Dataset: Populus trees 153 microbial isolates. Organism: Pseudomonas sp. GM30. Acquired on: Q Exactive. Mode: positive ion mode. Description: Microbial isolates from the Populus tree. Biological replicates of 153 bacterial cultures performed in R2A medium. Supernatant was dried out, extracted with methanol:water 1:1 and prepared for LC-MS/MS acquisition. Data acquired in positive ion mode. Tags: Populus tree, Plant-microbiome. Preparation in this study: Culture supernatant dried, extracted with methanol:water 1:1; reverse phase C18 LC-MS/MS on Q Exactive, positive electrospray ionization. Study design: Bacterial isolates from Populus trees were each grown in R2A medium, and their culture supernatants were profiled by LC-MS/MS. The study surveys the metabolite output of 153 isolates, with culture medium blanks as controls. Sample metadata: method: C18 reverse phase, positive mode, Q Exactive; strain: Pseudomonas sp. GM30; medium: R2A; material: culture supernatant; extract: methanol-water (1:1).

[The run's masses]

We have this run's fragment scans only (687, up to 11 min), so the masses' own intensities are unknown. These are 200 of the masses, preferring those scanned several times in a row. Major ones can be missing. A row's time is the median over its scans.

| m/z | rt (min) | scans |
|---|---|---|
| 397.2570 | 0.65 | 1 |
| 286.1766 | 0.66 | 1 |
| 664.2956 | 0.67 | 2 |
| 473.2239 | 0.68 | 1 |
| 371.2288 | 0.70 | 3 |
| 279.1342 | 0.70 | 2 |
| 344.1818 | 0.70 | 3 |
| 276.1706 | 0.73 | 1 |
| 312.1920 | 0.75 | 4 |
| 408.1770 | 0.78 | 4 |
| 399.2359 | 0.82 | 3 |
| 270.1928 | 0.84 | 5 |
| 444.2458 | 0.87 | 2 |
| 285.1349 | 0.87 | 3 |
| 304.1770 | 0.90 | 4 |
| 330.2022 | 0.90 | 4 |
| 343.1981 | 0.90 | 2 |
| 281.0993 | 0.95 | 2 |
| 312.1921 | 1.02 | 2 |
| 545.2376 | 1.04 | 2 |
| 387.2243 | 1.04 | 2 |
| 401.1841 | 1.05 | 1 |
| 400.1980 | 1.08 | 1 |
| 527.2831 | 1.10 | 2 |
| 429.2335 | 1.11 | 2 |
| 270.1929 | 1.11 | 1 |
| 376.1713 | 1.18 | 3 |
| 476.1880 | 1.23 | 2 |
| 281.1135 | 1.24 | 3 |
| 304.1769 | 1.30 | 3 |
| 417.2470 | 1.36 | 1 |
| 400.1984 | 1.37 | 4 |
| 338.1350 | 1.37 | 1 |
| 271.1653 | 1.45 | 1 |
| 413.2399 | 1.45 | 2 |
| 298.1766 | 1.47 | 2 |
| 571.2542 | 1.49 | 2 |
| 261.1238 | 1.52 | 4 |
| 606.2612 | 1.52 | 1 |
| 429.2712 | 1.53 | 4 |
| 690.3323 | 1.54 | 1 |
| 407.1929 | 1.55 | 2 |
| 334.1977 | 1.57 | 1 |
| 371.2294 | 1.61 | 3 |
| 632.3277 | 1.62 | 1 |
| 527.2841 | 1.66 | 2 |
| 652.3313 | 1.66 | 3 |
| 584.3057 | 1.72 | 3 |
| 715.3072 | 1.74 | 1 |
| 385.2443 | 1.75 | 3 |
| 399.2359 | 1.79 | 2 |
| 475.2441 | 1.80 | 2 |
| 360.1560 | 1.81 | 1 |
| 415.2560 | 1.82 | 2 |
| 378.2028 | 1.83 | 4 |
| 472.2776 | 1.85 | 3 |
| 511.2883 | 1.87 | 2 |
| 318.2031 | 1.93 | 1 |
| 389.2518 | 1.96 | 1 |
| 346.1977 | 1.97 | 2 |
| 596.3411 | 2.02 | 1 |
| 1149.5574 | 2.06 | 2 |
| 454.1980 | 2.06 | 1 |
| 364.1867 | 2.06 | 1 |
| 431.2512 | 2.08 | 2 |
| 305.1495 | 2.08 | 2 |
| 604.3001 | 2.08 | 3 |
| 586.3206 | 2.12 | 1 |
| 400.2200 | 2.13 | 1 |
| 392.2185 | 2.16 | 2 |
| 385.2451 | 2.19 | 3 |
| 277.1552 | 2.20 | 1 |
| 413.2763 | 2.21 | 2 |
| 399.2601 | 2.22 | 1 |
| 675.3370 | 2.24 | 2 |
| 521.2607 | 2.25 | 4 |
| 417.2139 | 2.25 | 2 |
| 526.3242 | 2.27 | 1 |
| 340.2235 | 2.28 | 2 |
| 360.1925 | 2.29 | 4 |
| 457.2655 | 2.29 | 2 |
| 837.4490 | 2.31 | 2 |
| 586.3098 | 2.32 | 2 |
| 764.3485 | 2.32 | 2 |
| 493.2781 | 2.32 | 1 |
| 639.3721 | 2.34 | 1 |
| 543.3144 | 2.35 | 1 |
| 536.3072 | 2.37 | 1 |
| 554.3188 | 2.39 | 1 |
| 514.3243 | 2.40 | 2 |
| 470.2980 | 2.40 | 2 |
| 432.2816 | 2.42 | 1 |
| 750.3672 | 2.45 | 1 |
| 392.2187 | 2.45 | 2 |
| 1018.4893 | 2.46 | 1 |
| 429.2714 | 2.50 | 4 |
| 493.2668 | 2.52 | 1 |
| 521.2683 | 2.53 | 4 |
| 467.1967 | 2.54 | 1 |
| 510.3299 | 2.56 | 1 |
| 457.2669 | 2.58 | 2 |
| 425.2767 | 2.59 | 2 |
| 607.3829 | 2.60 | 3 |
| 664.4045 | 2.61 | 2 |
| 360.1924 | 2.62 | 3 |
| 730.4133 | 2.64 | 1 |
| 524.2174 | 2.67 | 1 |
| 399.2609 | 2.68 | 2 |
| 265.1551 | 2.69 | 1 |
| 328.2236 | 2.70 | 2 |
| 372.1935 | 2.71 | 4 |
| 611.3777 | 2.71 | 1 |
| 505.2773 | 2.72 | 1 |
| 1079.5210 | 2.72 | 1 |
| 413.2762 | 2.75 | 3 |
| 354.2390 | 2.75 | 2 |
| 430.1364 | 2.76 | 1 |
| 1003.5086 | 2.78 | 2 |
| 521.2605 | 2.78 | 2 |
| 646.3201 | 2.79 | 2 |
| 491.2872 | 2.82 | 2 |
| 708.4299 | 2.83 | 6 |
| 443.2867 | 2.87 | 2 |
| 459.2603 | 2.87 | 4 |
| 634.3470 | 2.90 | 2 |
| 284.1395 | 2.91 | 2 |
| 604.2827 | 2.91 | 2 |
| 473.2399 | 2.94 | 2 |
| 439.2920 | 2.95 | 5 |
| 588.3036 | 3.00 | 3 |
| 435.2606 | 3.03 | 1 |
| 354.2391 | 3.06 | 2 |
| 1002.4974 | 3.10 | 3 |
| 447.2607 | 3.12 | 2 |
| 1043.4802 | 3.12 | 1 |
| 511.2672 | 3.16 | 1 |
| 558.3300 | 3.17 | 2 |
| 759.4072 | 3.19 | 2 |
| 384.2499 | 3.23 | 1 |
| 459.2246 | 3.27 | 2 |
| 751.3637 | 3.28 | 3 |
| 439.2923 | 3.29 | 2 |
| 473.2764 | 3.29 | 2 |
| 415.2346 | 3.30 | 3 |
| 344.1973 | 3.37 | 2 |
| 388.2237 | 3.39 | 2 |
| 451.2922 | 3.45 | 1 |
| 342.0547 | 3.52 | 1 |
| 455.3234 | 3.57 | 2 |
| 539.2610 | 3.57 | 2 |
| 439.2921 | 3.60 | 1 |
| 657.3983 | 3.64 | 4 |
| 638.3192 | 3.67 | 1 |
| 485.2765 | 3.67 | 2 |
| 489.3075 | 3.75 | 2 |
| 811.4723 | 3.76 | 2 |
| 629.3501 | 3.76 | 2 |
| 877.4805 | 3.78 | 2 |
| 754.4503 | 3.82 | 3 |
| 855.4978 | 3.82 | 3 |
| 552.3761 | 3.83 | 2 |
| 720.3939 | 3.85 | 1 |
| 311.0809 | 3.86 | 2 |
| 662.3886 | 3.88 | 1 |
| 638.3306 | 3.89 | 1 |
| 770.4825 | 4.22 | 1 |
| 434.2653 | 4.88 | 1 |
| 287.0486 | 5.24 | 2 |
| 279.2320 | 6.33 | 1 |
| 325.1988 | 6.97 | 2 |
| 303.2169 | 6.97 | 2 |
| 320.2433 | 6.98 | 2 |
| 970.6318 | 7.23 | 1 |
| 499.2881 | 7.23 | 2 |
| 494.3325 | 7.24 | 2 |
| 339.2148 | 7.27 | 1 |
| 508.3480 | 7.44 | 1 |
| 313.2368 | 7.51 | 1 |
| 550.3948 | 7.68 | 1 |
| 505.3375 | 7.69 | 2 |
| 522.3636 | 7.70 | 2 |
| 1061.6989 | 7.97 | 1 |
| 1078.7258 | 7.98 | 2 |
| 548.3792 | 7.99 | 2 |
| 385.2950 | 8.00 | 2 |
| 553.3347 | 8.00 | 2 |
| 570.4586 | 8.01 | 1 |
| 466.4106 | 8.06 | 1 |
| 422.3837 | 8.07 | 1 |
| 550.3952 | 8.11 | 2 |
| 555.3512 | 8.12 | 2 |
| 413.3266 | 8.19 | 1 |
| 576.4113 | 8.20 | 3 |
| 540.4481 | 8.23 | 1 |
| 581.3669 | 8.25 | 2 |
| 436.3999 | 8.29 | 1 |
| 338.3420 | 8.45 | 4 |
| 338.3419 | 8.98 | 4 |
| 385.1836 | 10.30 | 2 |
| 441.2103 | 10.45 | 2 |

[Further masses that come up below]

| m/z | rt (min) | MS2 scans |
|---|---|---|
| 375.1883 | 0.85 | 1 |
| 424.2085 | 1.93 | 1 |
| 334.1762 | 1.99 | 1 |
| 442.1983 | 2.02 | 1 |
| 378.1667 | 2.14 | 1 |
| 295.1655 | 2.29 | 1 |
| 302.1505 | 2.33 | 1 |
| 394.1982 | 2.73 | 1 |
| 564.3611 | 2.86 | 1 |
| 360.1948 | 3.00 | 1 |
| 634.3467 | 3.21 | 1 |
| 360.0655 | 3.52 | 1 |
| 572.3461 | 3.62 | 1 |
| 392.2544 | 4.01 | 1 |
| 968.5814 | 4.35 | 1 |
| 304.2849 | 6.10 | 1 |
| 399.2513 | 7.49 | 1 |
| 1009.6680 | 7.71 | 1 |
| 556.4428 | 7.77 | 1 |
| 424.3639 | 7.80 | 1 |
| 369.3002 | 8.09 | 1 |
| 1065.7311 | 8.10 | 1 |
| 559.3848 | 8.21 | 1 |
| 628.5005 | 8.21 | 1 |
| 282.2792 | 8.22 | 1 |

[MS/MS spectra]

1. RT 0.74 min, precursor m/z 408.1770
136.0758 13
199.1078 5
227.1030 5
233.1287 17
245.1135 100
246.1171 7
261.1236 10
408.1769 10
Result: [M+H]+ of C19H25N3O7; probably Tyr-Pro-Glu, NC(Cc1ccc(O)cc1)C(=O)N1CCCC1C(=O)NC(CCC(=O)O)C(=O)O or a near isomer. Likely class: Polypeptides.
Assigned peaks:
136.0758: C8H10NO+
199.1078: C9H15N2O3+
227.1030: C10H15N2O4+ (loss of C9H11NO3)
233.1287: C13H17N2O2+ (loss of C6H9NO5)
245.1135: C10H17N2O5+ (loss of C9H9NO2)
261.1236: C14H17N2O3+ (loss of C5H9NO4)
408.1769: C19H26N3O7+ (precursor)

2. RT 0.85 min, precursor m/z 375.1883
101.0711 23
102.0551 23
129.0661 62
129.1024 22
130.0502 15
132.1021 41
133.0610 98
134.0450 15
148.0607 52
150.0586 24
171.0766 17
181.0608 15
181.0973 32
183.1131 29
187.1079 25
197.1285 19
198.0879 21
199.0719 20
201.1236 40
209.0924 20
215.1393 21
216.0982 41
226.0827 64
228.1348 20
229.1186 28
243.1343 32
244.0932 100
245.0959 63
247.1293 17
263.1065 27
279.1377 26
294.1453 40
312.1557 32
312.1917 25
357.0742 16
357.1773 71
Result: Tentatively Glu-Asn-Ile, CCC(C)C(NC(=O)C(CC(N)=O)NC(=O)C(N)CCC(=O)O)C(=O)O or a related isomer (C15H26N4O7, [M+H]+).
Assigned peaks:
101.0711: C4H9N2O+
102.0551: C4H8NO2+
129.0661: C5H9N2O2+
130.0502: C5H8NO3+
132.1021: C6H14NO2+
133.0610: C4H9N2O3+
134.0450: C4H8NO4+
148.0607: C5H10NO4+
171.0766: C7H11N2O3+
181.0608: C8H9N2O3+ (loss of C7H18N2O4)
181.0973: C9H13N2O2+ (loss of C6H14N2O5)
183.1131: C9H15N2O2+ (loss of C6H12N2O5)
187.1079: C8H15N2O3+ (loss of C7H12N2O4)
197.1285: C10H17N2O2+ (loss of C5H10N2O5)
198.0879: C8H12N3O3+ (loss of C7H15NO4)
199.0719: C8H11N2O4+ (loss of C7H16N2O3)
201.1236: C9H17N2O3+ (loss of C6H10N2O4)
209.0924: C10H13N2O3+ (loss of C5H14N2O4)
215.1393: C10H19N2O3+ (loss of C5H8N2O4)
216.0982: C8H14N3O4+ (loss of C7H13NO3)
226.0827: C9H12N3O4+ (loss of C6H15NO3)
228.1348: C10H18N3O3+ (loss of C5H9NO4)
229.1186: C10H17N2O4+ (loss of C5H10N2O3)
243.1343: C11H19N2O4+ (loss of C4H8N2O3)
244.0932: C9H14N3O5+ (loss of C6H13NO2)
247.1293: C10H19N2O5+ (loss of C5H8N2O2)
294.1453: C14H20N3O4+
312.1557: C14H22N3O5+ (loss of CH5NO2)
357.1773: C15H25N4O6+ (loss of H2O)

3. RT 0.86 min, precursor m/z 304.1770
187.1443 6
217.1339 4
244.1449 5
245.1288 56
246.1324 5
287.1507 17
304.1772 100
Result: Tentatively N=C(N)NCCCC1NC(=O)C(Cc2ccccc2)NC1=O or a related isomer (C15H21N5O2, [M+H]+). Likely class: Carboxylic acids and derivatives.
Assigned peaks:
187.1443: C9H19N2O2+ (loss of C6H3N3)
217.1339: C13H17N2O+ (loss of C2H5N3O)
244.1449: C14H18N3O+ (loss of CH4N2O)
245.1288: C14H17N2O2+ (loss of CH5N3)
287.1507: C15H19N4O2+ (loss of NH3)
304.1772: C15H22N5O2+ (precursor)

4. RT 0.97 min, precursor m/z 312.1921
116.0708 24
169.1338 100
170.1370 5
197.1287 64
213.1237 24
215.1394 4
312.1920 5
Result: Tentatively Pro-Val-Pro, CC(C)C(NC(=O)C1CCCN1)C(=O)N1CCCC1C(=O)O or a related isomer (C15H25N3O4, [M+H]+). Likely class: Carboxylic acids and derivatives.
Chance of each structure for C15H25N3O4 [M+H]+:
Pro-Val-Pro, CC(C)C(NC(=O)C1CCCN1)C(=O)N1CCCC1C(=O)O, p=0.21
Val-pro-pro, CC(C)C(N)C(=O)N1CCCC1C(=O)N1CCCC1C(=O)O, p=0.11
not listed, p=0.68
Assigned peaks:
116.0708: C5H10NO2+ (loss of C10H16N2O2)
169.1338: C9H17N2O+ (loss of C6H9NO3)
197.1287: C10H17N2O2+ (loss of C5H9NO2)
213.1237: C10H17N2O3+ (loss of C5H9NO)
215.1394: C10H19N2O3+ (loss of C5H7NO)
312.1920: C15H26N3O4+ (precursor)

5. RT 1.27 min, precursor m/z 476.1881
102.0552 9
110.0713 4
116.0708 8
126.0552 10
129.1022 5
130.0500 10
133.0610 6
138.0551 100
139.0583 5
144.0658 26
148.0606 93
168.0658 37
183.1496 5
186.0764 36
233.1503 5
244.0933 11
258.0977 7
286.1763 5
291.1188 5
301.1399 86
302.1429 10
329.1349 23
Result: Formula C19H29N3O11, ion [M+H]+. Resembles (anNAM)-Ae (CC(=O)NC1C2OCC(O2)C(O)C1OC(C)C(=O)NC(C)C(=O)NC(CCC(=O)O)C(=O)O) but not peak for peak; possibly an isomer.
Assigned peaks:
102.0552: C4H8NO2+
116.0708: C5H10NO2+
126.0552: C6H8NO2+
130.0500: C5H8NO3+
138.0551: C7H8NO2+
144.0658: C6H10NO3+
148.0606: C5H10NO4+
168.0658: C8H10NO3+
186.0764: C8H12NO4+
258.0977: C11H16NO6+
301.1399: C13H21N2O6+ (loss of C6H9NO5)
329.1349: C14H21N2O7+ (loss of C5H9NO4)

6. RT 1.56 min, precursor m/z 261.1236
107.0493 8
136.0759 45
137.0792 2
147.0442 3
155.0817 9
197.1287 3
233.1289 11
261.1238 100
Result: [M+H]+ of C14H16N2O3. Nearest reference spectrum cyclo(tyrosyl-prolyl), O=C1C(Cc2ccc(O)cc2)N=C(O)C2CCCN12; the fit is partial, so an isomer is as likely. Class: Organic acids and derivatives / Carboxylic acids and derivatives.
Assigned peaks:
107.0493: C7H7O+ (loss of C7H10N2O2)
136.0759: C8H10NO+ (loss of C6H7NO2)
147.0442: C9H7O2+ (loss of C5H10N2O)
155.0817: C7H11N2O2+ (loss of C7H6O)
233.1289: C13H17N2O2+ (loss of CO)
261.1238: C14H17N2O3+ (precursor)

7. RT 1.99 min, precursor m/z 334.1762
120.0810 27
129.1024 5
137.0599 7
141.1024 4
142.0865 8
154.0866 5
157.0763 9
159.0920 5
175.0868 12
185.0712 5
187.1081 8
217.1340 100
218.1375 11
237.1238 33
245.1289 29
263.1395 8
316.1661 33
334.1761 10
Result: Tentatively Pro-Phe-Ala, CC(NC(=O)C(Cc1ccccc1)NC(=O)C1CCCN1)C(=O)O or a related isomer (C17H23N3O4, [M+H]+). Likely class: Polypeptides.
Chance of each structure for C17H23N3O4 [M+H]+:
Pro-Phe-Ala, CC(NC(=O)C(Cc1ccccc1)NC(=O)C1CCCN1)C(=O)O, p=0.37
not listed, p=0.63
Assigned peaks:
120.0810: C8H10N+
137.0599: C8H9O2+ (loss of C9H15N3O2)
141.1024: C7H13N2O+ (loss of C10H11NO3)
142.0865: C7H12NO2+ (loss of C10H12N2O2)
154.0866: C8H12NO2+ (loss of C9H12N2O2)
157.0763: C10H9N2+ (loss of C7H15NO4)
159.0920: C10H11N2+ (loss of C7H13NO4)
175.0868: C10H11N2O+ (loss of C7H13NO3)
185.0712: C11H9N2O+ (loss of C6H15NO3)
187.1081: C8H15N2O3+ (loss of C9H9NO)
217.1340: C13H17N2O+ (loss of C4H7NO3)
237.1238: C12H17N2O3+ (loss of C5H7NO)
245.1289: C14H17N2O2+ (loss of C3H7NO2)
263.1395: C14H19N2O3+ (loss of C3H5NO)
316.1661: C17H22N3O3+ (loss of H2O)
334.1761: C17H24N3O4+ (precursor)

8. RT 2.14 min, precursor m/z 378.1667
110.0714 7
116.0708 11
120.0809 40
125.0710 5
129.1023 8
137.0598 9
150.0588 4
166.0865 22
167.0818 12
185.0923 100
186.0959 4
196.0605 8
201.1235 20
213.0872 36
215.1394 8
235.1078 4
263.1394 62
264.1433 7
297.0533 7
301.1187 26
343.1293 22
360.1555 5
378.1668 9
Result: Tentatively Asp-Pro-Phe, NC(CC(=O)O)C(=O)N1CCCC1C(=O)NC(Cc1ccccc1)C(=O)O or a related isomer (C18H23N3O6, [M+H]+). Likely class: Polypeptides.
Assigned peaks:
110.0714: C5H8N3+
116.0708: C5H10NO2+
120.0809: C8H10N+
125.0710: C6H9N2O+
137.0598: C8H9O2+
166.0865: C9H12NO2+
167.0818: C8H11N2O2+
185.0923: C8H13N2O3+ (loss of C10H11NO3)
196.0605: C9H10NO4+ (loss of C9H14N2O2)
201.1235: C9H17N2O3+ (loss of C9H7NO3)
213.0872: C9H13N2O4+ (loss of C9H11NO2)
215.1394: C10H19N2O3+ (loss of C8H5NO3)
235.1078: C12H15N2O3+ (loss of C6H9NO3)
263.1394: C14H19N2O3+ (loss of C4H5NO3)
301.1187: C16H17N2O4+ (loss of C2H7NO2)
343.1293: C18H19N2O5+ (loss of H2O + NH3)
360.1555: C18H22N3O5+ (loss of H2O)
378.1668: C18H24N3O6+ (precursor)

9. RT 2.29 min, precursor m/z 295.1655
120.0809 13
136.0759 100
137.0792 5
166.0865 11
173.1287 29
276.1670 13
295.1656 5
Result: Formula C15H22N2O4, ion [M+H]+. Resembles H-Tyr-Leu-OH (CC(C)CC(NC(=O)C(N)Cc1ccc(O)cc1)C(=O)O) but not peak for peak; possibly an isomer. Ambiguous: H-Tyr-Ile-OH (CCC(C)C(NC(=O)C(N)Cc1ccc(O)cc1)C(=O)O) fits too. Class: Organic acids and derivatives / Carboxylic acids and derivatives.
Assigned peaks:
120.0809: C8H10N+ (loss of C7H13NO4)
136.0759: C8H10NO+ (loss of C7H13NO3)
166.0865: C9H12NO2+ (loss of C6H11NO2)
295.1656: C15H23N2O4+ (precursor)

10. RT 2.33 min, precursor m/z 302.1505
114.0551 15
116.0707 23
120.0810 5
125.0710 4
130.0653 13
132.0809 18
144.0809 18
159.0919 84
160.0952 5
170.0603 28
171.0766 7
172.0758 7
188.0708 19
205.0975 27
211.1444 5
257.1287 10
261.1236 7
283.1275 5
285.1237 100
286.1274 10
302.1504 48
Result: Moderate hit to trp-pro, NC(Cc1c[nH]c2ccccc12)C(=O)N1CCCC1C(=O)O; C16H19N3O3 as [M+H]+. The formula is firmer than the structure.
Assigned peaks:
132.0809: C9H10N+ (loss of C7H10N2O3)
144.0809: C10H10N+ (loss of C6H10N2O3)
159.0919: C10H11N2+ (loss of C6H9NO3)
170.0603: C11H8NO+ (loss of C5H12N2O2)
257.1287: C15H17N2O2+ (loss of CH3NO)
285.1237: C16H17N2O3+ (loss of NH3)
302.1504: C16H20N3O3+ (precursor)

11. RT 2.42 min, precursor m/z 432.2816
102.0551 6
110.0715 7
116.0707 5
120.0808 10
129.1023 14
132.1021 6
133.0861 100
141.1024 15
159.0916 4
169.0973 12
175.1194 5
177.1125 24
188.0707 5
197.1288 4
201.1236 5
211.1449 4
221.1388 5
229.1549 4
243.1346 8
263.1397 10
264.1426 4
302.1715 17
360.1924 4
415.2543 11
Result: [M+NH4]+ of C18H38O10; probably Nonaethylene glycol, OCCOCCOCCOCCOCCOCCOCCOCCOCCO or a near isomer. This scan alone may not settle the call.
Chance of each structure for C18H38O10 [M+NH4]+:
Nonaethylene glycol, OCCOCCOCCOCCOCCOCCOCCOCCOCCO, p=0.30
not listed, p=0.70
Assigned peaks:
133.0861: C6H13O3+
177.1125: C8H17O4+
188.0707: C11H10NO2+
221.1388: C10H21O5+
415.2543: C18H39O10+ (loss of NH3)

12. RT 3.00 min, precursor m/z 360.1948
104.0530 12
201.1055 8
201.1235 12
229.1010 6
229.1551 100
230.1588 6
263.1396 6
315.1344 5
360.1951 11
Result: Tentatively Met-Pro-Ile, CCC(C)C(NC(=O)C1CCCN1C(=O)C(N)CCSC)C(=O)O or a related isomer (C16H29N3O4S, [M+H]+).
Assigned peaks:
104.0530: C4H10NS+
201.1055: C9H17N2OS+ (loss of C7H13NO3)
201.1235: C9H17N2O3+ (loss of C7H13NOS)
229.1010: C10H17N2O2S+ (loss of C6H13NO2)
229.1551: C11H21N2O3+ (loss of C5H9NOS)
263.1396: C14H19N2O3+
360.1951: C16H30N3O4S+ (precursor)

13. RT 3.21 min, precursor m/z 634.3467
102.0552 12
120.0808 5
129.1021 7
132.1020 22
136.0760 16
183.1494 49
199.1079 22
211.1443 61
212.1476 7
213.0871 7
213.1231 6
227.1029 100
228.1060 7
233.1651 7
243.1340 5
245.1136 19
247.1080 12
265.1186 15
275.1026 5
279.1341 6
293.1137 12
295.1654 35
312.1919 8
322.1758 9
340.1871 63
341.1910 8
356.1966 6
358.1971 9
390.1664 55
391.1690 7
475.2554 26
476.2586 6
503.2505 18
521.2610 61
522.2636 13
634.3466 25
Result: Tentatively CCC(C)C(NC(=O)C(Cc1ccc(O)cc1)NC(=O)C(CC(C)C)NC(=O)C1CCCN1C(=O)C(N)CCC(=O)O)C(=O)O or a related isomer (C31H47N5O9, [M+H]+). Likely class: Polypeptides.
Assigned peaks:
102.0552: C4H8NO2+
120.0808: C8H10N+
132.1020: C6H14NO2+
136.0760: C8H10NO+
183.1494: C10H19N2O+
199.1079: C9H15N2O3+
211.1443: C11H19N2O2+
213.0871: C9H13N2O4+
213.1231: C10H17N2O3+
227.1029: C10H15N2O4+
233.1651: C14H21N2O+
243.1340: C11H19N2O4+
245.1136: C10H17N2O5+
247.1080: C13H15N2O3+
265.1186: C13H17N2O4+
275.1026: C14H15N2O4+
279.1341: C14H19N2O4+
293.1137: C14H17N2O5+
295.1654: C15H23N2O4+
312.1919: C15H26N3O4+
322.1758: C16H24N3O4+
340.1871: C16H26N3O5+
356.1966: C20H26N3O3+
358.1971: C16H28N3O6+
390.1664: C19H24N3O6+
475.2554: C24H35N4O6+ (loss of C7H13NO3)
503.2505: C25H35N4O7+ (loss of C6H13NO2)
521.2610: C25H37N4O8+ (loss of C6H11NO)
634.3466: C31H48N5O9+ (precursor)

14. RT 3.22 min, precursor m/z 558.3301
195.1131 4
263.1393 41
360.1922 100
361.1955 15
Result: [M+H]+ of C29H43N5O6; probably CC(C)C(N)C(=O)NC(C(=O)N1CCCC1C(=O)N1CCCC1C(=O)NC(Cc1ccccc1)C(=O)O)C(C)C or a near isomer. Likely class: Polypeptides.
Assigned peaks:
195.1131: C10H15N2O2+
263.1393: C14H19N2O3+
360.1922: C19H26N3O4+ (loss of C10H18N2O2)

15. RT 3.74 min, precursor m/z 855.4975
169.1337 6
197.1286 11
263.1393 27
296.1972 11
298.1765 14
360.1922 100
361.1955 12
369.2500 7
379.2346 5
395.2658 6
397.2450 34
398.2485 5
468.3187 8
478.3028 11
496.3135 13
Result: Tentatively CC(C)C(NC(=O)C(NC(=O)C1CCCN1C(=O)C(N)C(C)O)C(C)C)C(=O)NC(C(=O)N1CCCC1C(=O)N1CCCC1C(=O)NC(Cc1ccccc1)C(=O)O)C(C)C or a related isomer (C43H66N8O10, [M+H]+). Likely class: Polypeptides.
Assigned peaks:
169.1337: C9H17N2O+
197.1286: C10H17N2O2+
263.1393: C14H19N2O3+
296.1972: C15H26N3O3+
298.1765: C14H24N3O4+

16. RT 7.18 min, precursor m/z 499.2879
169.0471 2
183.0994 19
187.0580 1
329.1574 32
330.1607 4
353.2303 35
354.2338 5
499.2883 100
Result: Tentatively CCCCCCCC(CC(=O)O)OC(=O)CC(CCCCC)OC1OC(C)C(O)C(O)C1O or a related isomer (C24H44O9, [M+Na]+). Likely class: Fatty Acyls.
Chance of each structure for C24H44O9 [M+Na]+:
CCCCCCCC(CC(=O)O)OC(=O)CC(CCCCC)OC1OC(C)C(O)C(O)C1O, p=0.14
CCCCCCCC(CC(=O)OC(CCCCC)CC(=O)O)OC1OC(C)C(O)C(O)C1O (in silico), p=0.05
not listed, p=0.81
Assigned peaks:
169.0471: C6H10NaO4+
183.0994: C8H16NaO3+
187.0580: C6H12NaO5+
329.1574: C14H26NaO7+ (loss of C10H18O2)
353.2303: C18H34NaO5+ (loss of C6H10O4)
499.2883: C24H44NaO9+ (precursor)

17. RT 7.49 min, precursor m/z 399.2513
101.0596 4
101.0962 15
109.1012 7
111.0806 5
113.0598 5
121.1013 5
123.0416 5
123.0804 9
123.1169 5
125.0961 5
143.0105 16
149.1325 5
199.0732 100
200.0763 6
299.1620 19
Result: Likely Tri(butoxyethyl)phosphate, CCCCOCCOP(=O)(OCCOCCCC)OCCOCCCC (C18H39O7P, [M+H]+). Likely class: Organic phosphoric acids and derivatives.
Chance of each structure for C18H39O7P [M+H]+:
Tri(butoxyethyl)phosphate, CCCCOCCOP(=O)(OCCOCCCC)OCCOCCCC, p=0.90
not listed, p=0.10
Assigned peaks:
101.0596: C5H9O2+
101.0962: C6H13O+
109.1012: C8H13+
111.0806: C7H11O+
113.0598: C6H9O2+
121.1013: C9H13+
123.0804: C8H11O+
123.1169: C9H15+
125.0961: C8H13O+
143.0105: C2H8O5P+
149.1325: C11H17+
199.0732: C6H16O5P+
299.1620: C12H28O6P+ (loss of C6H12O)

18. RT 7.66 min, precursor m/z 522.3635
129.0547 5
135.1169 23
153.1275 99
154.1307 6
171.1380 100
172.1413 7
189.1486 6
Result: [M+NH4]+ of C26H48O9; probably Rha-C10-C10, CCCCCCCC(CC(=O)O)OC(=O)CC(CCCCCCC)OC1OC(C)C(O)C(O)C1O or a near isomer. Likely class: Fatty Acyls.
Assigned peaks:
129.0547: C6H9O3+
135.1169: C10H15+
153.1275: C10H17O+
171.1380: C10H19O2+
189.1486: C10H21O3+

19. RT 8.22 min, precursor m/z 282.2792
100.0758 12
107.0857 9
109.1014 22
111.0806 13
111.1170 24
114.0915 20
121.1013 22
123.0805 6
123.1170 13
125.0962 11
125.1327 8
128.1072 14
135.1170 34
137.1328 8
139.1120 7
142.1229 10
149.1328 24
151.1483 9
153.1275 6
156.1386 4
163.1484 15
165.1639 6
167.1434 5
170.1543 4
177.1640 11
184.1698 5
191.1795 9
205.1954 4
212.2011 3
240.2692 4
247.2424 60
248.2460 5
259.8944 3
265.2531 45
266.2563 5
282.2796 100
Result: Tentatively the lipid FA 18:1 amide (C18H35NO, [M+H]+).
Assigned peaks:
100.0758: C5H10NO+ (loss of C13H26)
107.0857: C8H11+
109.1014: C8H13+ (loss of C10H23NO)
111.0806: C7H11O+ (loss of C11H25N)
111.1170: C8H15+ (loss of C10H21NO)
114.0915: C6H12NO+ (loss of C12H24)
121.1013: C9H13+
123.0805: C8H11O+
123.1170: C9H15+ (loss of C9H21NO)
125.0962: C8H13O+ (loss of C10H23N)
125.1327: C9H17+ (loss of C9H19NO)
128.1072: C7H14NO+ (loss of C11H22)
135.1170: C10H15+
137.1328: C10H17+ (loss of C8H19NO)
139.1120: C9H15O+ (loss of C9H21N)
142.1229: C8H16NO+ (loss of C10H20)
149.1328: C11H17+
151.1483: C11H19+ (loss of C7H17NO)
153.1275: C10H17O+ (loss of C8H19N)
156.1386: C9H18NO+ (loss of C9H18)
165.1639: C12H21+ (loss of C6H15NO)
167.1434: C11H19O+ (loss of C7H17N)
170.1543: C10H20NO+ (loss of C8H16)
184.1698: C11H22NO+ (loss of C7H14)
205.1954: C15H25+
212.2011: C13H26NO+ (loss of C5H10)
240.2692: C16H34N+ (loss of C2H2O)
247.2424: C18H31+ (loss of H2O + NH3)
265.2531: C18H33O+ (loss of NH3)
282.2796: C18H36NO+ (precursor)

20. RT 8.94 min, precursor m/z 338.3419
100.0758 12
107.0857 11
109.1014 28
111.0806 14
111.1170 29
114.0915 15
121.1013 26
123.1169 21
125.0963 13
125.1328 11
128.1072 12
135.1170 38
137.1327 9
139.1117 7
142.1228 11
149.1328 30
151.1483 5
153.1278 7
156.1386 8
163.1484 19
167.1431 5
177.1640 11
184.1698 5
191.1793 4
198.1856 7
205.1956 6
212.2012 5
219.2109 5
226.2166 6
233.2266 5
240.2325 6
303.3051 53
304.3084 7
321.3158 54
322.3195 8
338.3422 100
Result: C22H43NO, seen as [M+H]+: FA 22:1 amide. The chain is known only by its carbons and double bonds. Compound class: fatty acid amide.
Assigned peaks:
109.1014: C8H13+
111.1170: C8H15+
114.0915: C6H12NO+
121.1013: C9H13+
123.1169: C9H15+
125.1328: C9H17+
128.1072: C7H14NO+
135.1170: C10H15+
137.1327: C10H17+
139.1117: C9H15O+ (loss of C13H29N)
142.1228: C8H16NO+ (loss of C14H28)
149.1328: C11H17+
151.1483: C11H19+ (loss of C11H25NO)
153.1278: C10H17O+ (loss of C12H27N)
156.1386: C9H18NO+ (loss of C13H26)
163.1484: C12H19+
167.1431: C11H19O+ (loss of C11H25N)
177.1640: C13H21+
184.1698: C11H22NO+ (loss of C11H22)
198.1856: C12H24NO+ (loss of C10H20)
212.2012: C13H26NO+ (loss of C9H18)
226.2166: C14H28NO+ (loss of C8H16)
240.2325: C15H30NO+ (loss of C7H14)
303.3051: C22H39+ (loss of H2O + NH3)
321.3158: C22H41O+ (loss of NH3)
338.3422: C22H44NO+ (precursor)

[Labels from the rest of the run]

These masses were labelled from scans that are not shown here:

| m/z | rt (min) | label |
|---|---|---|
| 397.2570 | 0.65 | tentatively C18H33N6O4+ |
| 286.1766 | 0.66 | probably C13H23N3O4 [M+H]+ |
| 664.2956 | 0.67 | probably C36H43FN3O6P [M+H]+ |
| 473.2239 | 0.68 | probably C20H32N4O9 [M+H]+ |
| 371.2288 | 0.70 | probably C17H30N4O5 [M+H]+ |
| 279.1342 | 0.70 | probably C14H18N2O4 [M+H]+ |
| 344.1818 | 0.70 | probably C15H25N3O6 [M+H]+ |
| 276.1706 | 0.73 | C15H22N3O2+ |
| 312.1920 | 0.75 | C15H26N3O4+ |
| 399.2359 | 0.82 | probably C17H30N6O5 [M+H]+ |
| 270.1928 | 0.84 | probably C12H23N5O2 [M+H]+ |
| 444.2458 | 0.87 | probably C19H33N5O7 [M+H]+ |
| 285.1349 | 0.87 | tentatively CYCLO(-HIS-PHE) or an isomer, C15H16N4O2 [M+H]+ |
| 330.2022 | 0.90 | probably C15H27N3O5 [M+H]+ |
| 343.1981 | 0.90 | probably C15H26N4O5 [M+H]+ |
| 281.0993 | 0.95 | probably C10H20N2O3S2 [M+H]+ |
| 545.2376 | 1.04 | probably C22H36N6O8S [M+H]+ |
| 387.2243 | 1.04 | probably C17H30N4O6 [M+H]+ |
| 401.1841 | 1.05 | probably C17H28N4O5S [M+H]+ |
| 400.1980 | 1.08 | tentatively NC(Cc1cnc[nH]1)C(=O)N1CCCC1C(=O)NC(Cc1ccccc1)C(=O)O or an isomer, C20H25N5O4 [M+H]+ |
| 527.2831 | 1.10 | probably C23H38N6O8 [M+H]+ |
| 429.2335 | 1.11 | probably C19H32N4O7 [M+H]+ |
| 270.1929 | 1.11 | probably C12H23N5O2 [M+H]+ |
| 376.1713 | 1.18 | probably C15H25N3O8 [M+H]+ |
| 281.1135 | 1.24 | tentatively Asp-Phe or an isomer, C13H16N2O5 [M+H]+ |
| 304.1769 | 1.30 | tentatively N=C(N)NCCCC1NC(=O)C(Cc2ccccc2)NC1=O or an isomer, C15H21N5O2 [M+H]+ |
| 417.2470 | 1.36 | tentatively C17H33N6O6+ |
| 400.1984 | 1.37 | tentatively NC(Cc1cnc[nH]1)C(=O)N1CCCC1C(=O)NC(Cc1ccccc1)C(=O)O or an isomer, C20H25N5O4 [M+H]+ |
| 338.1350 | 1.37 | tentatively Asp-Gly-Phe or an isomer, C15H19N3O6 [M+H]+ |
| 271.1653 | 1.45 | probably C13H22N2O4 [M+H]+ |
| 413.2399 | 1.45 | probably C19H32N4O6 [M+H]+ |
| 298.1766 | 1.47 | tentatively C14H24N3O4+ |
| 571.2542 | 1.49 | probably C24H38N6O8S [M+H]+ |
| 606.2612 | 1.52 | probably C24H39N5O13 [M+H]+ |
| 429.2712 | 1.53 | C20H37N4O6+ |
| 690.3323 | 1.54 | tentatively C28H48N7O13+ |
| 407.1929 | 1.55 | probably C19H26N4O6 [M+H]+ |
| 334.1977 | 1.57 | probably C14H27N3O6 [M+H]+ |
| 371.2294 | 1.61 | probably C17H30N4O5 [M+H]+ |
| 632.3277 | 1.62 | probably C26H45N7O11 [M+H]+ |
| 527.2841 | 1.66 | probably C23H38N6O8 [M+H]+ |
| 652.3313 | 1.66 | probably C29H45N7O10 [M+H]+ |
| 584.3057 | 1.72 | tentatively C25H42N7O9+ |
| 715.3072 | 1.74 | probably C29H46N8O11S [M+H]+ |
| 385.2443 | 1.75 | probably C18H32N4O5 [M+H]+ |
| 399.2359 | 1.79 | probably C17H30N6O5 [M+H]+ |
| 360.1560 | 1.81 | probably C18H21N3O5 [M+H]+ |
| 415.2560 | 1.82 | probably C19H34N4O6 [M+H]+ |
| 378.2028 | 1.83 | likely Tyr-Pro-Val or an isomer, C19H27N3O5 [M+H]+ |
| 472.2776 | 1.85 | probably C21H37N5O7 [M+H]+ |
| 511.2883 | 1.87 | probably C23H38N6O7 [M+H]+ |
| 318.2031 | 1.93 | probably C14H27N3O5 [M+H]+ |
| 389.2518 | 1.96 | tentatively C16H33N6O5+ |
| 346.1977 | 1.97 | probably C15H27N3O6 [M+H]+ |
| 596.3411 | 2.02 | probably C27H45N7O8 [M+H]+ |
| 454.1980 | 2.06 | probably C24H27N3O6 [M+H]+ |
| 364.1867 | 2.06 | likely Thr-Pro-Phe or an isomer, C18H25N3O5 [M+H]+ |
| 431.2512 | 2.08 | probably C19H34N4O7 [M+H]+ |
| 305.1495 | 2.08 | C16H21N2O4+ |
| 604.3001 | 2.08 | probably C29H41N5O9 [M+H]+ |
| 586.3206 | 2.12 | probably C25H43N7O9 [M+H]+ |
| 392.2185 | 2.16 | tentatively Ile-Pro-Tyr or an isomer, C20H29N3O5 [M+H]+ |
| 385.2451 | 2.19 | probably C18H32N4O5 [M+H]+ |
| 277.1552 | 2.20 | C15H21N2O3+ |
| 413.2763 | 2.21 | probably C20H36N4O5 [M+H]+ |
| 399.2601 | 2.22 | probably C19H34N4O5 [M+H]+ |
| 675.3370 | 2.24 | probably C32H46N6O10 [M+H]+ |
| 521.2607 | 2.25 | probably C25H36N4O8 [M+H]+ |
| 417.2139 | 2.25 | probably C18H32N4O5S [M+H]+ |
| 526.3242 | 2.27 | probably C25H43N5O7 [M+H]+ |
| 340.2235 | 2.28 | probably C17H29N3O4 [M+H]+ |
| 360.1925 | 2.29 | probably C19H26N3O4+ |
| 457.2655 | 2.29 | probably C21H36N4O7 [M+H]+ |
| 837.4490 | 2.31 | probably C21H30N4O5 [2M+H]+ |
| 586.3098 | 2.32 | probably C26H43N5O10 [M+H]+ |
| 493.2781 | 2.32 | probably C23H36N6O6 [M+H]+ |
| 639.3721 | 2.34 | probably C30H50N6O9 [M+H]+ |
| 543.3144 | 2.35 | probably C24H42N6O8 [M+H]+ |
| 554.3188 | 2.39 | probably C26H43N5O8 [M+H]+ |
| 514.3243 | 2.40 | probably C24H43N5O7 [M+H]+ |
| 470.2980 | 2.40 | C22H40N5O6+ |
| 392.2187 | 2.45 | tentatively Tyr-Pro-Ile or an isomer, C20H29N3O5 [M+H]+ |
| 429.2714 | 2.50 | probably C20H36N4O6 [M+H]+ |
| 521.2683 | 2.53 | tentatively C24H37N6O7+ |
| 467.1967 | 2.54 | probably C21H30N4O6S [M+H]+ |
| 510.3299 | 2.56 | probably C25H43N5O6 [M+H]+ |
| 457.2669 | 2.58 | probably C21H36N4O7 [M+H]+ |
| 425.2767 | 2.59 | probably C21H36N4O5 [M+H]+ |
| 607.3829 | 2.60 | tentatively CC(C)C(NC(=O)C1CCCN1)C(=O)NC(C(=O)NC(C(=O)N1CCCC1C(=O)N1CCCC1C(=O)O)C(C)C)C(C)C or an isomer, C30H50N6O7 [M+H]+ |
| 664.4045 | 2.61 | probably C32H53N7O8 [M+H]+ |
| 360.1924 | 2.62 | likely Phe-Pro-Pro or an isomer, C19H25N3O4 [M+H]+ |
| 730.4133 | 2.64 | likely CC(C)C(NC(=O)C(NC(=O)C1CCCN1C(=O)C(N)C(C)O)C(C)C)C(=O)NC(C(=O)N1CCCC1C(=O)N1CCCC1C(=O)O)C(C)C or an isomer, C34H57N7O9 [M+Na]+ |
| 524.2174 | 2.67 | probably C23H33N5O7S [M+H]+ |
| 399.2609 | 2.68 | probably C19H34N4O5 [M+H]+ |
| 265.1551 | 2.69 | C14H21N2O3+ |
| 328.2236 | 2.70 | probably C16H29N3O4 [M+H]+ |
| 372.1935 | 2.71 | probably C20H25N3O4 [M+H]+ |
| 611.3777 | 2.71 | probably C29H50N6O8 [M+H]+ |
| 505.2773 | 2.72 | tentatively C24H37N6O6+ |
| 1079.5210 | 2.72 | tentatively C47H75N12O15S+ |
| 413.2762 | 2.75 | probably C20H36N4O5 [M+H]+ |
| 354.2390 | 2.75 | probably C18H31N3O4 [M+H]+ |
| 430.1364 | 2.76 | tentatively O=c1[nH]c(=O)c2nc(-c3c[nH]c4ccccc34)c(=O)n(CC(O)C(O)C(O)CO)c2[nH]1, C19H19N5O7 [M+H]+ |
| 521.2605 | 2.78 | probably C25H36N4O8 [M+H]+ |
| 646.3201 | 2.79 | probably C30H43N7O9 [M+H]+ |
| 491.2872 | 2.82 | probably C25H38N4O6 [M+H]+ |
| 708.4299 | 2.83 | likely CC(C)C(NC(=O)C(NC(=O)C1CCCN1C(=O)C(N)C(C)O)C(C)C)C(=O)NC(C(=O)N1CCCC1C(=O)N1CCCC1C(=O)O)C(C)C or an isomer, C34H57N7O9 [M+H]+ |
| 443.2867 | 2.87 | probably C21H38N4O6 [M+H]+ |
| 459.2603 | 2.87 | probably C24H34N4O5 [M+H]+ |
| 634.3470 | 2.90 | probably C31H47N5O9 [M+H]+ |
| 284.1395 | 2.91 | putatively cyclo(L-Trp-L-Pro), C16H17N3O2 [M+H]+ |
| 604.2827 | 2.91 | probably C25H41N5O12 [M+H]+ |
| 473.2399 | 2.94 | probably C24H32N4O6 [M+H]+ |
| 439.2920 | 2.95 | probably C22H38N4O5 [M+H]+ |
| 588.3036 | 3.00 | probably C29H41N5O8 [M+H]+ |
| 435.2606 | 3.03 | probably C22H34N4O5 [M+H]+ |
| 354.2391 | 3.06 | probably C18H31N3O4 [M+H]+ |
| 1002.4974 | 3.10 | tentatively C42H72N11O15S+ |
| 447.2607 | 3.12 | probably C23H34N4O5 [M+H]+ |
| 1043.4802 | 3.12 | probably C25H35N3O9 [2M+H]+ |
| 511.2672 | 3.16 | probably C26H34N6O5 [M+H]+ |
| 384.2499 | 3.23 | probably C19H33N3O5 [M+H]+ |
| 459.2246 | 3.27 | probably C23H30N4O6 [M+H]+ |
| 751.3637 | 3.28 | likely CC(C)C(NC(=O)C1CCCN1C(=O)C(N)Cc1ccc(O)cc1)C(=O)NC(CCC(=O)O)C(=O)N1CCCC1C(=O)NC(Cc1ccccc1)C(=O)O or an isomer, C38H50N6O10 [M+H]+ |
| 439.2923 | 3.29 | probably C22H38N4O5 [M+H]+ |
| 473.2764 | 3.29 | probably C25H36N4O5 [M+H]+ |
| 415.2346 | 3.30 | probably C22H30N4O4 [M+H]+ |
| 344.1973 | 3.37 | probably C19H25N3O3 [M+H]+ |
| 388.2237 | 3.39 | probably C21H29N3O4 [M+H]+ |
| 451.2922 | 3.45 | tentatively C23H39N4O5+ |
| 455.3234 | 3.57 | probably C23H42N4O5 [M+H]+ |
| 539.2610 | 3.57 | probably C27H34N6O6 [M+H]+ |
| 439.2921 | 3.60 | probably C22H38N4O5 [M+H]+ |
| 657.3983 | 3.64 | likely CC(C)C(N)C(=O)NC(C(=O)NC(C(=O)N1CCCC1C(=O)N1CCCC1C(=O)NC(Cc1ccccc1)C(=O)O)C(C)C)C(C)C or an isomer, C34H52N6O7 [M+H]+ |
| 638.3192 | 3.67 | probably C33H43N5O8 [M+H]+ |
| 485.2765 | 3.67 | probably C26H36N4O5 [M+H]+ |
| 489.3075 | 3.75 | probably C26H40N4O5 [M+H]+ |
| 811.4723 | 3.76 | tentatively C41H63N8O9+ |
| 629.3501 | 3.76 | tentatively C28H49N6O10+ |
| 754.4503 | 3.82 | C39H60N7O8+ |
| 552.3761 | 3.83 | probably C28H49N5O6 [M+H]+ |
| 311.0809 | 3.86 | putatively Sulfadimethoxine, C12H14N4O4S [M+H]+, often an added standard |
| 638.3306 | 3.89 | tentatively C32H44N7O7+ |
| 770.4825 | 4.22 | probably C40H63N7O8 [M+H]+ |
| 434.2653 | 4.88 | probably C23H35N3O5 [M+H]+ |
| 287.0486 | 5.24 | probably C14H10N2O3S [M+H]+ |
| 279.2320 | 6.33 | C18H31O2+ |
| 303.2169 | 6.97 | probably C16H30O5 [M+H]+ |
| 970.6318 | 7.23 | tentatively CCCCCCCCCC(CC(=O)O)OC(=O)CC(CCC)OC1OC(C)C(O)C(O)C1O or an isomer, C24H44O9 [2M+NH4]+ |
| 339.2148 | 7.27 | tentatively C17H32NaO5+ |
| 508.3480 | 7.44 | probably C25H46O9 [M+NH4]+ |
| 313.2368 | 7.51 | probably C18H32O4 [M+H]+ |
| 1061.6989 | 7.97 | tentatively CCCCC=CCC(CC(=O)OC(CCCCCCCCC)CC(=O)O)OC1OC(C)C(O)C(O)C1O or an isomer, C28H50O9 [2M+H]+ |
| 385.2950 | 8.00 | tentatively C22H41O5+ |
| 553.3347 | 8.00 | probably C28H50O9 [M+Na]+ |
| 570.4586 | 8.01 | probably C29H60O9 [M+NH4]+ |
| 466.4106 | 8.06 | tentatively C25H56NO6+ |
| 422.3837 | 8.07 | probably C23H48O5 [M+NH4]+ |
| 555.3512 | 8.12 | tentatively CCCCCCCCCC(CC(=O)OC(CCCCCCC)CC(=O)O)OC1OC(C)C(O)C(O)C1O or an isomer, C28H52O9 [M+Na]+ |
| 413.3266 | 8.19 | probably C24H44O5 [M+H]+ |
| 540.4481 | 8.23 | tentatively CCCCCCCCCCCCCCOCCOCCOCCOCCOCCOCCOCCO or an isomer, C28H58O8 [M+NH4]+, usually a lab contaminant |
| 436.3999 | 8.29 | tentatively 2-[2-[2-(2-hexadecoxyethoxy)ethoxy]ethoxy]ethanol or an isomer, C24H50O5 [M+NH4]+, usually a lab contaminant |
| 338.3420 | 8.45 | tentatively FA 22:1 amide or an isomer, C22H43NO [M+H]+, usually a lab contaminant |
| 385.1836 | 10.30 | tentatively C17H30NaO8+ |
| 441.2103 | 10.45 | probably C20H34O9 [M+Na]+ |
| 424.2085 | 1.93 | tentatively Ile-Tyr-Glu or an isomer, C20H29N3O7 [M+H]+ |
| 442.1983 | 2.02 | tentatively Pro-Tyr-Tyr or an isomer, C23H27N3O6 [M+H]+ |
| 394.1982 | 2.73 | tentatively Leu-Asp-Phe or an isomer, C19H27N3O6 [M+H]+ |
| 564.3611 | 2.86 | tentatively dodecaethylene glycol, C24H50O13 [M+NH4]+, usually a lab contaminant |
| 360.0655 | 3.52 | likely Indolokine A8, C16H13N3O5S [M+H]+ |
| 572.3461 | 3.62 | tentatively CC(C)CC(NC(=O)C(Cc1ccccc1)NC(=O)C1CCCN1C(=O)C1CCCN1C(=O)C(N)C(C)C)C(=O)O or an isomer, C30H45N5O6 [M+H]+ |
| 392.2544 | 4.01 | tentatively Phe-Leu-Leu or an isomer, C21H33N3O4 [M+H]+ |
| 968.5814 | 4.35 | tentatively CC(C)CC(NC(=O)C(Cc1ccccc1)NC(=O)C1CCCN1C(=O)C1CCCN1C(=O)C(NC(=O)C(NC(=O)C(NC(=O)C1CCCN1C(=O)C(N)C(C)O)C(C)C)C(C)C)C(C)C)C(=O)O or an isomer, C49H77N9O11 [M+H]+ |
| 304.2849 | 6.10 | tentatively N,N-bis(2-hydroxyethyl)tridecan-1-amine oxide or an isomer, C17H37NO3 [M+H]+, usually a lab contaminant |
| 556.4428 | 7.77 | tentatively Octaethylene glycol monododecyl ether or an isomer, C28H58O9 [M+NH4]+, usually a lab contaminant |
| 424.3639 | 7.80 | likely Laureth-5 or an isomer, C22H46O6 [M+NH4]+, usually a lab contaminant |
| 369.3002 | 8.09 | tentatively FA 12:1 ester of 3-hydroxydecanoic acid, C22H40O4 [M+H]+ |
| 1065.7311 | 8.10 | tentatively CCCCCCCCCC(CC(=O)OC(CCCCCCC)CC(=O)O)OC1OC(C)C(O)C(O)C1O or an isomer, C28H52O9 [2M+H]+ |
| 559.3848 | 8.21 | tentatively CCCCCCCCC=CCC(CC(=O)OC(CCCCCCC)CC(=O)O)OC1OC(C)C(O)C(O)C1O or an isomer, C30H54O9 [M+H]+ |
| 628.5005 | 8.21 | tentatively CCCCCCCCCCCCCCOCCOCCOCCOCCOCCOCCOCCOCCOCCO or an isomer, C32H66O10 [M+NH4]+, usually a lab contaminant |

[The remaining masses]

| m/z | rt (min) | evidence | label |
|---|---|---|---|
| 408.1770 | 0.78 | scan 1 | likely Tyr-Pro-Glu or an isomer, C19H25N3O7 [M+H]+ |
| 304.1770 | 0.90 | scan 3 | tentatively N=C(N)NCCCC1NC(=O)C(Cc2ccccc2)NC1=O or an isomer, C15H21N5O2 [M+H]+ |
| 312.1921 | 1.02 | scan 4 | tentatively Pro-Val-Pro or an isomer, C15H25N3O4 [M+H]+ |
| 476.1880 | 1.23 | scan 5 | tentatively (anNAM)-Ae or an isomer, C19H29N3O11 [M+H]+ |
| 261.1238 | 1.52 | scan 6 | tentatively cyclo(tyrosyl-prolyl) or an isomer, C14H16N2O3 [M+H]+ |
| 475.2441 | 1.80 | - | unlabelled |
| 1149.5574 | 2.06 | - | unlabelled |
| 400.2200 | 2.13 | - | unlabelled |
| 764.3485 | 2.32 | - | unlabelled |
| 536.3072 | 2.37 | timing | probably [M+Na]+ of the molecule that gives 514.3243 (C24H43N5O7) |
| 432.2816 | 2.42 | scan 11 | likely Nonaethylene glycol or an isomer, C18H38O10 [M+NH4]+, usually a lab contaminant |
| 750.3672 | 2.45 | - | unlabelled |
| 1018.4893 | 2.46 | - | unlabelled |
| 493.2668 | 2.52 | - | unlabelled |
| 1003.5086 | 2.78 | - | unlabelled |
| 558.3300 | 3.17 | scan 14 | likely CC(C)C(N)C(=O)NC(C(=O)N1CCCC1C(=O)N1CCCC1C(=O)NC(Cc1ccccc1)C(=O)O)C(C)C or an isomer, C29H43N5O6 [M+H]+ |
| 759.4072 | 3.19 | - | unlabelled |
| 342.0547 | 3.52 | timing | probably [M+H-H2O]+ of the molecule that gives 360.0655 (likely Indolokine A8) |
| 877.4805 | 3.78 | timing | probably [M+Na]+ of the molecule that gives 855.4978 (C43H66N8O10) |
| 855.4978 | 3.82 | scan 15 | tentatively CC(C)C(NC(=O)C(NC(=O)C1CCCN1C(=O)C(N)C(C)O)C(C)C)C(=O)NC(C(=O)N1CCCC1C(=O)N1CCCC1C(=O)NC(Cc1ccccc1)C(=O)O)C(C)C or an isomer, C43H66N8O10 [M+H]+ |
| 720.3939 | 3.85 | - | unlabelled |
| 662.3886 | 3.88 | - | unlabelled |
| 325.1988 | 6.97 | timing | probably [M+Na]+ of the molecule that gives 303.2169 (C16H30O5) |
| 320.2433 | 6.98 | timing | probably [M+NH4]+ of the molecule that gives 303.2169 (C16H30O5) |
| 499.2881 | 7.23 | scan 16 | tentatively CCCCCCCC(CC(=O)O)OC(=O)CC(CCCCC)OC1OC(C)C(O)C(O)C1O or an isomer, C24H44O9 [M+Na]+ |
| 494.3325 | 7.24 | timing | probably [M+NH4]+ of the molecule that gives 499.2881 (C24H44O9) |
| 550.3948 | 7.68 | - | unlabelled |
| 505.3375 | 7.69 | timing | probably [M+H]+ of the molecule that gives 522.3636 (likely Rha-C10-C10 or an isomer) |
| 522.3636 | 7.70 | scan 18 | likely Rha-C10-C10 or an isomer, C26H48O9 [M+NH4]+ |
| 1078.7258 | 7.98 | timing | probably [2M+NH4]+ of the molecule that gives 1061.6989 (C28H50O9) |
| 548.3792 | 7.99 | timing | probably [M+NH4]+ of the molecule that gives 1061.6989 (C28H50O9) |
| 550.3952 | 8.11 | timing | probably [M+NH4]+ of the molecule that gives 555.3512 (C28H52O9) |
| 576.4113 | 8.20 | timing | probably [M+NH4]+ of the molecule that gives 559.3848 (C30H54O9) |
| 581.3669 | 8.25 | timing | probably [M+Na]+ of the molecule that gives 559.3848 (C30H54O9) |
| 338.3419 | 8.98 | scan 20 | putatively FA 22:1 amide, C22H43NO [M+H]+, usually a lab contaminant |
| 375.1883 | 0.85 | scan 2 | tentatively Glu-Asn-Ile or an isomer, C15H26N4O7 [M+H]+ |
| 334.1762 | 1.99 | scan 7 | tentatively Pro-Phe-Ala or an isomer, C17H23N3O4 [M+H]+ |
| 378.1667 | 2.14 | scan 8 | tentatively Asp-Pro-Phe or an isomer, C18H23N3O6 [M+H]+ |
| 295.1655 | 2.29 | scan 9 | tentatively H-Tyr-Leu-OH or an isomer, C15H22N2O4 [M+H]+ |
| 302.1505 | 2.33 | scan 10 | tentatively trp-pro or an isomer, C16H19N3O3 [M+H]+ |
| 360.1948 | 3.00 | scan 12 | tentatively Met-Pro-Ile or an isomer, C16H29N3O4S [M+H]+ |
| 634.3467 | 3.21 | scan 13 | tentatively CCC(C)C(NC(=O)C(Cc1ccc(O)cc1)NC(=O)C(CC(C)C)NC(=O)C1CCCN1C(=O)C(N)CCC(=O)O)C(=O)O or an isomer, C31H47N5O9 [M+H]+ |
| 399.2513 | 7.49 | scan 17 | likely Tri(butoxyethyl)phosphate, C18H39O7P [M+H]+, usually a lab contaminant |
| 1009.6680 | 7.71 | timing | probably [2M+H]+ of the molecule that gives 522.3636 (likely Rha-C10-C10 or an isomer) |
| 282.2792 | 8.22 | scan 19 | tentatively FA 18:1 amide, C18H35NO [M+H]+, usually a lab contaminant |

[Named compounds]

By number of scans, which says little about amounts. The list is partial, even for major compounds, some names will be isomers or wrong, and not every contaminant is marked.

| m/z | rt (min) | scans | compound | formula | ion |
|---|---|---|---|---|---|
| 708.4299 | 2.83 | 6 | likely CC(C)C(NC(=O)C(NC(=O)C1CCCN1C(=O)C(N)C(C)O)C(C)C)C(=O)NC(C(=O)N1CCCC1C(=O)N1CCCC1C(=O)O)C(C)C or an isomer | C34H57N7O9 | [M+H]+ |
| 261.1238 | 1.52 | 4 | tentatively cyclo(tyrosyl-prolyl) or an isomer | C14H16N2O3 | [M+H]+ |
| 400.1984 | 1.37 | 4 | tentatively NC(Cc1cnc[nH]1)C(=O)N1CCCC1C(=O)NC(Cc1ccccc1)C(=O)O or an isomer | C20H25N5O4 | [M+H]+ |
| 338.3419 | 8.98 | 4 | putatively FA 22:1 amide, usually a lab contaminant | C22H43NO | [M+H]+ |
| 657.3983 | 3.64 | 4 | likely CC(C)C(N)C(=O)NC(C(=O)NC(C(=O)N1CCCC1C(=O)N1CCCC1C(=O)NC(Cc1ccccc1)C(=O)O)C(C)C)C(C)C or an isomer | C34H52N6O7 | [M+H]+ |
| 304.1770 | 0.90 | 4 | tentatively N=C(N)NCCCC1NC(=O)C(Cc2ccccc2)NC1=O or an isomer | C15H21N5O2 | [M+H]+ |
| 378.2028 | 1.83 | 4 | likely Tyr-Pro-Val or an isomer | C19H27N3O5 | [M+H]+ |
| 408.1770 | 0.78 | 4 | likely Tyr-Pro-Glu or an isomer | C19H25N3O7 | [M+H]+ |
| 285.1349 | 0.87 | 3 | tentatively CYCLO(-HIS-PHE) or an isomer | C15H16N4O2 | [M+H]+ |
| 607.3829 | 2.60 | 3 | tentatively CC(C)C(NC(=O)C1CCCN1)C(=O)NC(C(=O)NC(C(=O)N1CCCC1C(=O)N1CCCC1C(=O)O)C(C)C)C(C)C or an isomer | C30H50N6O7 | [M+H]+ |
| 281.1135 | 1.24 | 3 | tentatively Asp-Phe or an isomer | C13H16N2O5 | [M+H]+ |
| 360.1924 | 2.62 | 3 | likely Phe-Pro-Pro or an isomer | C19H25N3O4 | [M+H]+ |
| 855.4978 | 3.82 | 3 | tentatively CC(C)C(NC(=O)C(NC(=O)C1CCCN1C(=O)C(N)C(C)O)C(C)C)C(=O)NC(C(=O)N1CCCC1C(=O)N1CCCC1C(=O)NC(Cc1ccccc1)C(=O)O)C(C)C or an isomer | C43H66N8O10 | [M+H]+ |
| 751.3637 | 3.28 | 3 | likely CC(C)C(NC(=O)C1CCCN1C(=O)C(N)Cc1ccc(O)cc1)C(=O)NC(CCC(=O)O)C(=O)N1CCCC1C(=O)NC(Cc1ccccc1)C(=O)O or an isomer | C38H50N6O10 | [M+H]+ |
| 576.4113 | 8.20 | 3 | tentatively CCCCCCCCC=CCC(CC(=O)OC(CCCCCCC)CC(=O)O)OC1OC(C)C(O)C(O)C1O or an isomer | C30H54O9 | probably [M+NH4]+ |
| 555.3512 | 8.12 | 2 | tentatively CCCCCCCCCC(CC(=O)OC(CCCCCCC)CC(=O)O)OC1OC(C)C(O)C(O)C1O or an isomer | C28H52O9 | [M+Na]+ |
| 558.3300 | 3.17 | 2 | likely CC(C)C(N)C(=O)NC(C(=O)N1CCCC1C(=O)N1CCCC1C(=O)NC(Cc1ccccc1)C(=O)O)C(C)C or an isomer | C29H43N5O6 | [M+H]+ |
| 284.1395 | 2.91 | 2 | putatively cyclo(L-Trp-L-Pro) | C16H17N3O2 | [M+H]+ |
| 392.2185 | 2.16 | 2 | tentatively Ile-Pro-Tyr or an isomer | C20H29N3O5 | [M+H]+ |
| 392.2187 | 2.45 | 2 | tentatively Tyr-Pro-Ile or an isomer | C20H29N3O5 | [M+H]+ |
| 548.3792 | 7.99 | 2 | tentatively CCCCC=CCC(CC(=O)OC(CCCCCCCCC)CC(=O)O)OC1OC(C)C(O)C(O)C1O or an isomer | C28H50O9 | probably [M+NH4]+ |
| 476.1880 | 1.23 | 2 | tentatively (anNAM)-Ae or an isomer | C19H29N3O11 | [M+H]+ |
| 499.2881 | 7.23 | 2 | tentatively CCCCCCCC(CC(=O)O)OC(=O)CC(CCCCC)OC1OC(C)C(O)C(O)C1O or an isomer | C24H44O9 | [M+Na]+ |
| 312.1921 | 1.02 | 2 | tentatively Pro-Val-Pro or an isomer | C15H25N3O4 | [M+H]+ |
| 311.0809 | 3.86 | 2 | putatively Sulfadimethoxine, often an added standard | C12H14N4O4S | [M+H]+ |
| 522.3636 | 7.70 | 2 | likely Rha-C10-C10 or an isomer | C26H48O9 | [M+NH4]+ |
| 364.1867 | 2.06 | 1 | likely Thr-Pro-Phe or an isomer | C18H25N3O5 | [M+H]+ |
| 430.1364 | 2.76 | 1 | tentatively O=c1[nH]c(=O)c2nc(-c3c[nH]c4ccccc34)c(=O)n(CC(O)C(O)C(O)CO)c2[nH]1 | C19H19N5O7 | [M+H]+ |
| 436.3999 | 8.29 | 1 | tentatively 2-[2-[2-(2-hexadecoxyethoxy)ethoxy]ethoxy]ethanol or an isomer, usually a lab contaminant | C24H50O5 | [M+NH4]+ |
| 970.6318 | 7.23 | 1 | tentatively CCCCCCCCCC(CC(=O)O)OC(=O)CC(CCC)OC1OC(C)C(O)C(O)C1O or an isomer | C24H44O9 | [2M+NH4]+ |
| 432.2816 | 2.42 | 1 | likely Nonaethylene glycol or an isomer, usually a lab contaminant | C18H38O10 | [M+NH4]+ |
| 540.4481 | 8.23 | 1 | tentatively CCCCCCCCCCCCCCOCCOCCOCCOCCOCCOCCOCCO or an isomer, usually a lab contaminant | C28H58O8 | [M+NH4]+ |
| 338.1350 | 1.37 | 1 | tentatively Asp-Gly-Phe or an isomer | C15H19N3O6 | [M+H]+ |
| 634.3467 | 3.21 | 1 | tentatively CCC(C)C(NC(=O)C(Cc1ccc(O)cc1)NC(=O)C(CC(C)C)NC(=O)C1CCCN1C(=O)C(N)CCC(=O)O)C(=O)O or an isomer | C31H47N5O9 | [M+H]+ |
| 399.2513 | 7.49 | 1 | likely Tri(butoxyethyl)phosphate, usually a lab contaminant | C18H39O7P | [M+H]+ |
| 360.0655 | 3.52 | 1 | likely Indolokine A8 | C16H13N3O5S | [M+H]+ |
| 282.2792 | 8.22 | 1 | tentatively FA 18:1 amide, usually a lab contaminant | C18H35NO | [M+H]+ |
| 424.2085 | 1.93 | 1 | tentatively Ile-Tyr-Glu or an isomer | C20H29N3O7 | [M+H]+ |
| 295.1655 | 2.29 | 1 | tentatively H-Tyr-Leu-OH or an isomer | C15H22N2O4 | [M+H]+ |
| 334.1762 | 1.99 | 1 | tentatively Pro-Phe-Ala or an isomer | C17H23N3O4 | [M+H]+ |
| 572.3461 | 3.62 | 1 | tentatively CC(C)CC(NC(=O)C(Cc1ccccc1)NC(=O)C1CCCN1C(=O)C1CCCN1C(=O)C(N)C(C)C)C(=O)O or an isomer | C30H45N5O6 | [M+H]+ |
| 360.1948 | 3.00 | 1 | tentatively Met-Pro-Ile or an isomer | C16H29N3O4S | [M+H]+ |
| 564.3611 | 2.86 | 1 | tentatively dodecaethylene glycol, usually a lab contaminant | C24H50O13 | [M+NH4]+ |
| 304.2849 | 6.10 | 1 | tentatively N,N-bis(2-hydroxyethyl)tridecan-1-amine oxide or an isomer, usually a lab contaminant | C17H37NO3 | [M+H]+ |
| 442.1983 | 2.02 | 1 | tentatively Pro-Tyr-Tyr or an isomer | C23H27N3O6 | [M+H]+ |
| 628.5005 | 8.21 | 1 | tentatively CCCCCCCCCCCCCCOCCOCCOCCOCCOCCOCCOCCOCCOCCO or an isomer, usually a lab contaminant | C32H66O10 | [M+NH4]+ |
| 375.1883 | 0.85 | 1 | tentatively Glu-Asn-Ile or an isomer | C15H26N4O7 | [M+H]+ |
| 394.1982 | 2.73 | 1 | tentatively Leu-Asp-Phe or an isomer | C19H27N3O6 | [M+H]+ |
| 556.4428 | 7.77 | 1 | tentatively Octaethylene glycol monododecyl ether or an isomer, usually a lab contaminant | C28H58O9 | [M+NH4]+ |
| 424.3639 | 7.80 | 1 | likely Laureth-5 or an isomer, usually a lab contaminant | C22H46O6 | [M+NH4]+ |
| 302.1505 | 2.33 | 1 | tentatively trp-pro or an isomer | C16H19N3O3 | [M+H]+ |
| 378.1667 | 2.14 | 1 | tentatively Asp-Pro-Phe or an isomer | C18H23N3O6 | [M+H]+ |
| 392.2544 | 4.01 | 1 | tentatively Phe-Leu-Leu or an isomer | C21H33N3O4 | [M+H]+ |
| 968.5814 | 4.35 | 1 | tentatively CC(C)CC(NC(=O)C(Cc1ccccc1)NC(=O)C1CCCN1C(=O)C1CCCN1C(=O)C(NC(=O)C(NC(=O)C(NC(=O)C1CCCN1C(=O)C(N)C(C)O)C(C)C)C(C)C)C(C)C)C(=O)O or an isomer | C49H77N9O11 | [M+H]+ |
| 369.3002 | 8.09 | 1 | tentatively FA 12:1 ester of 3-hydroxydecanoic acid | C22H40O4 | [M+H]+ |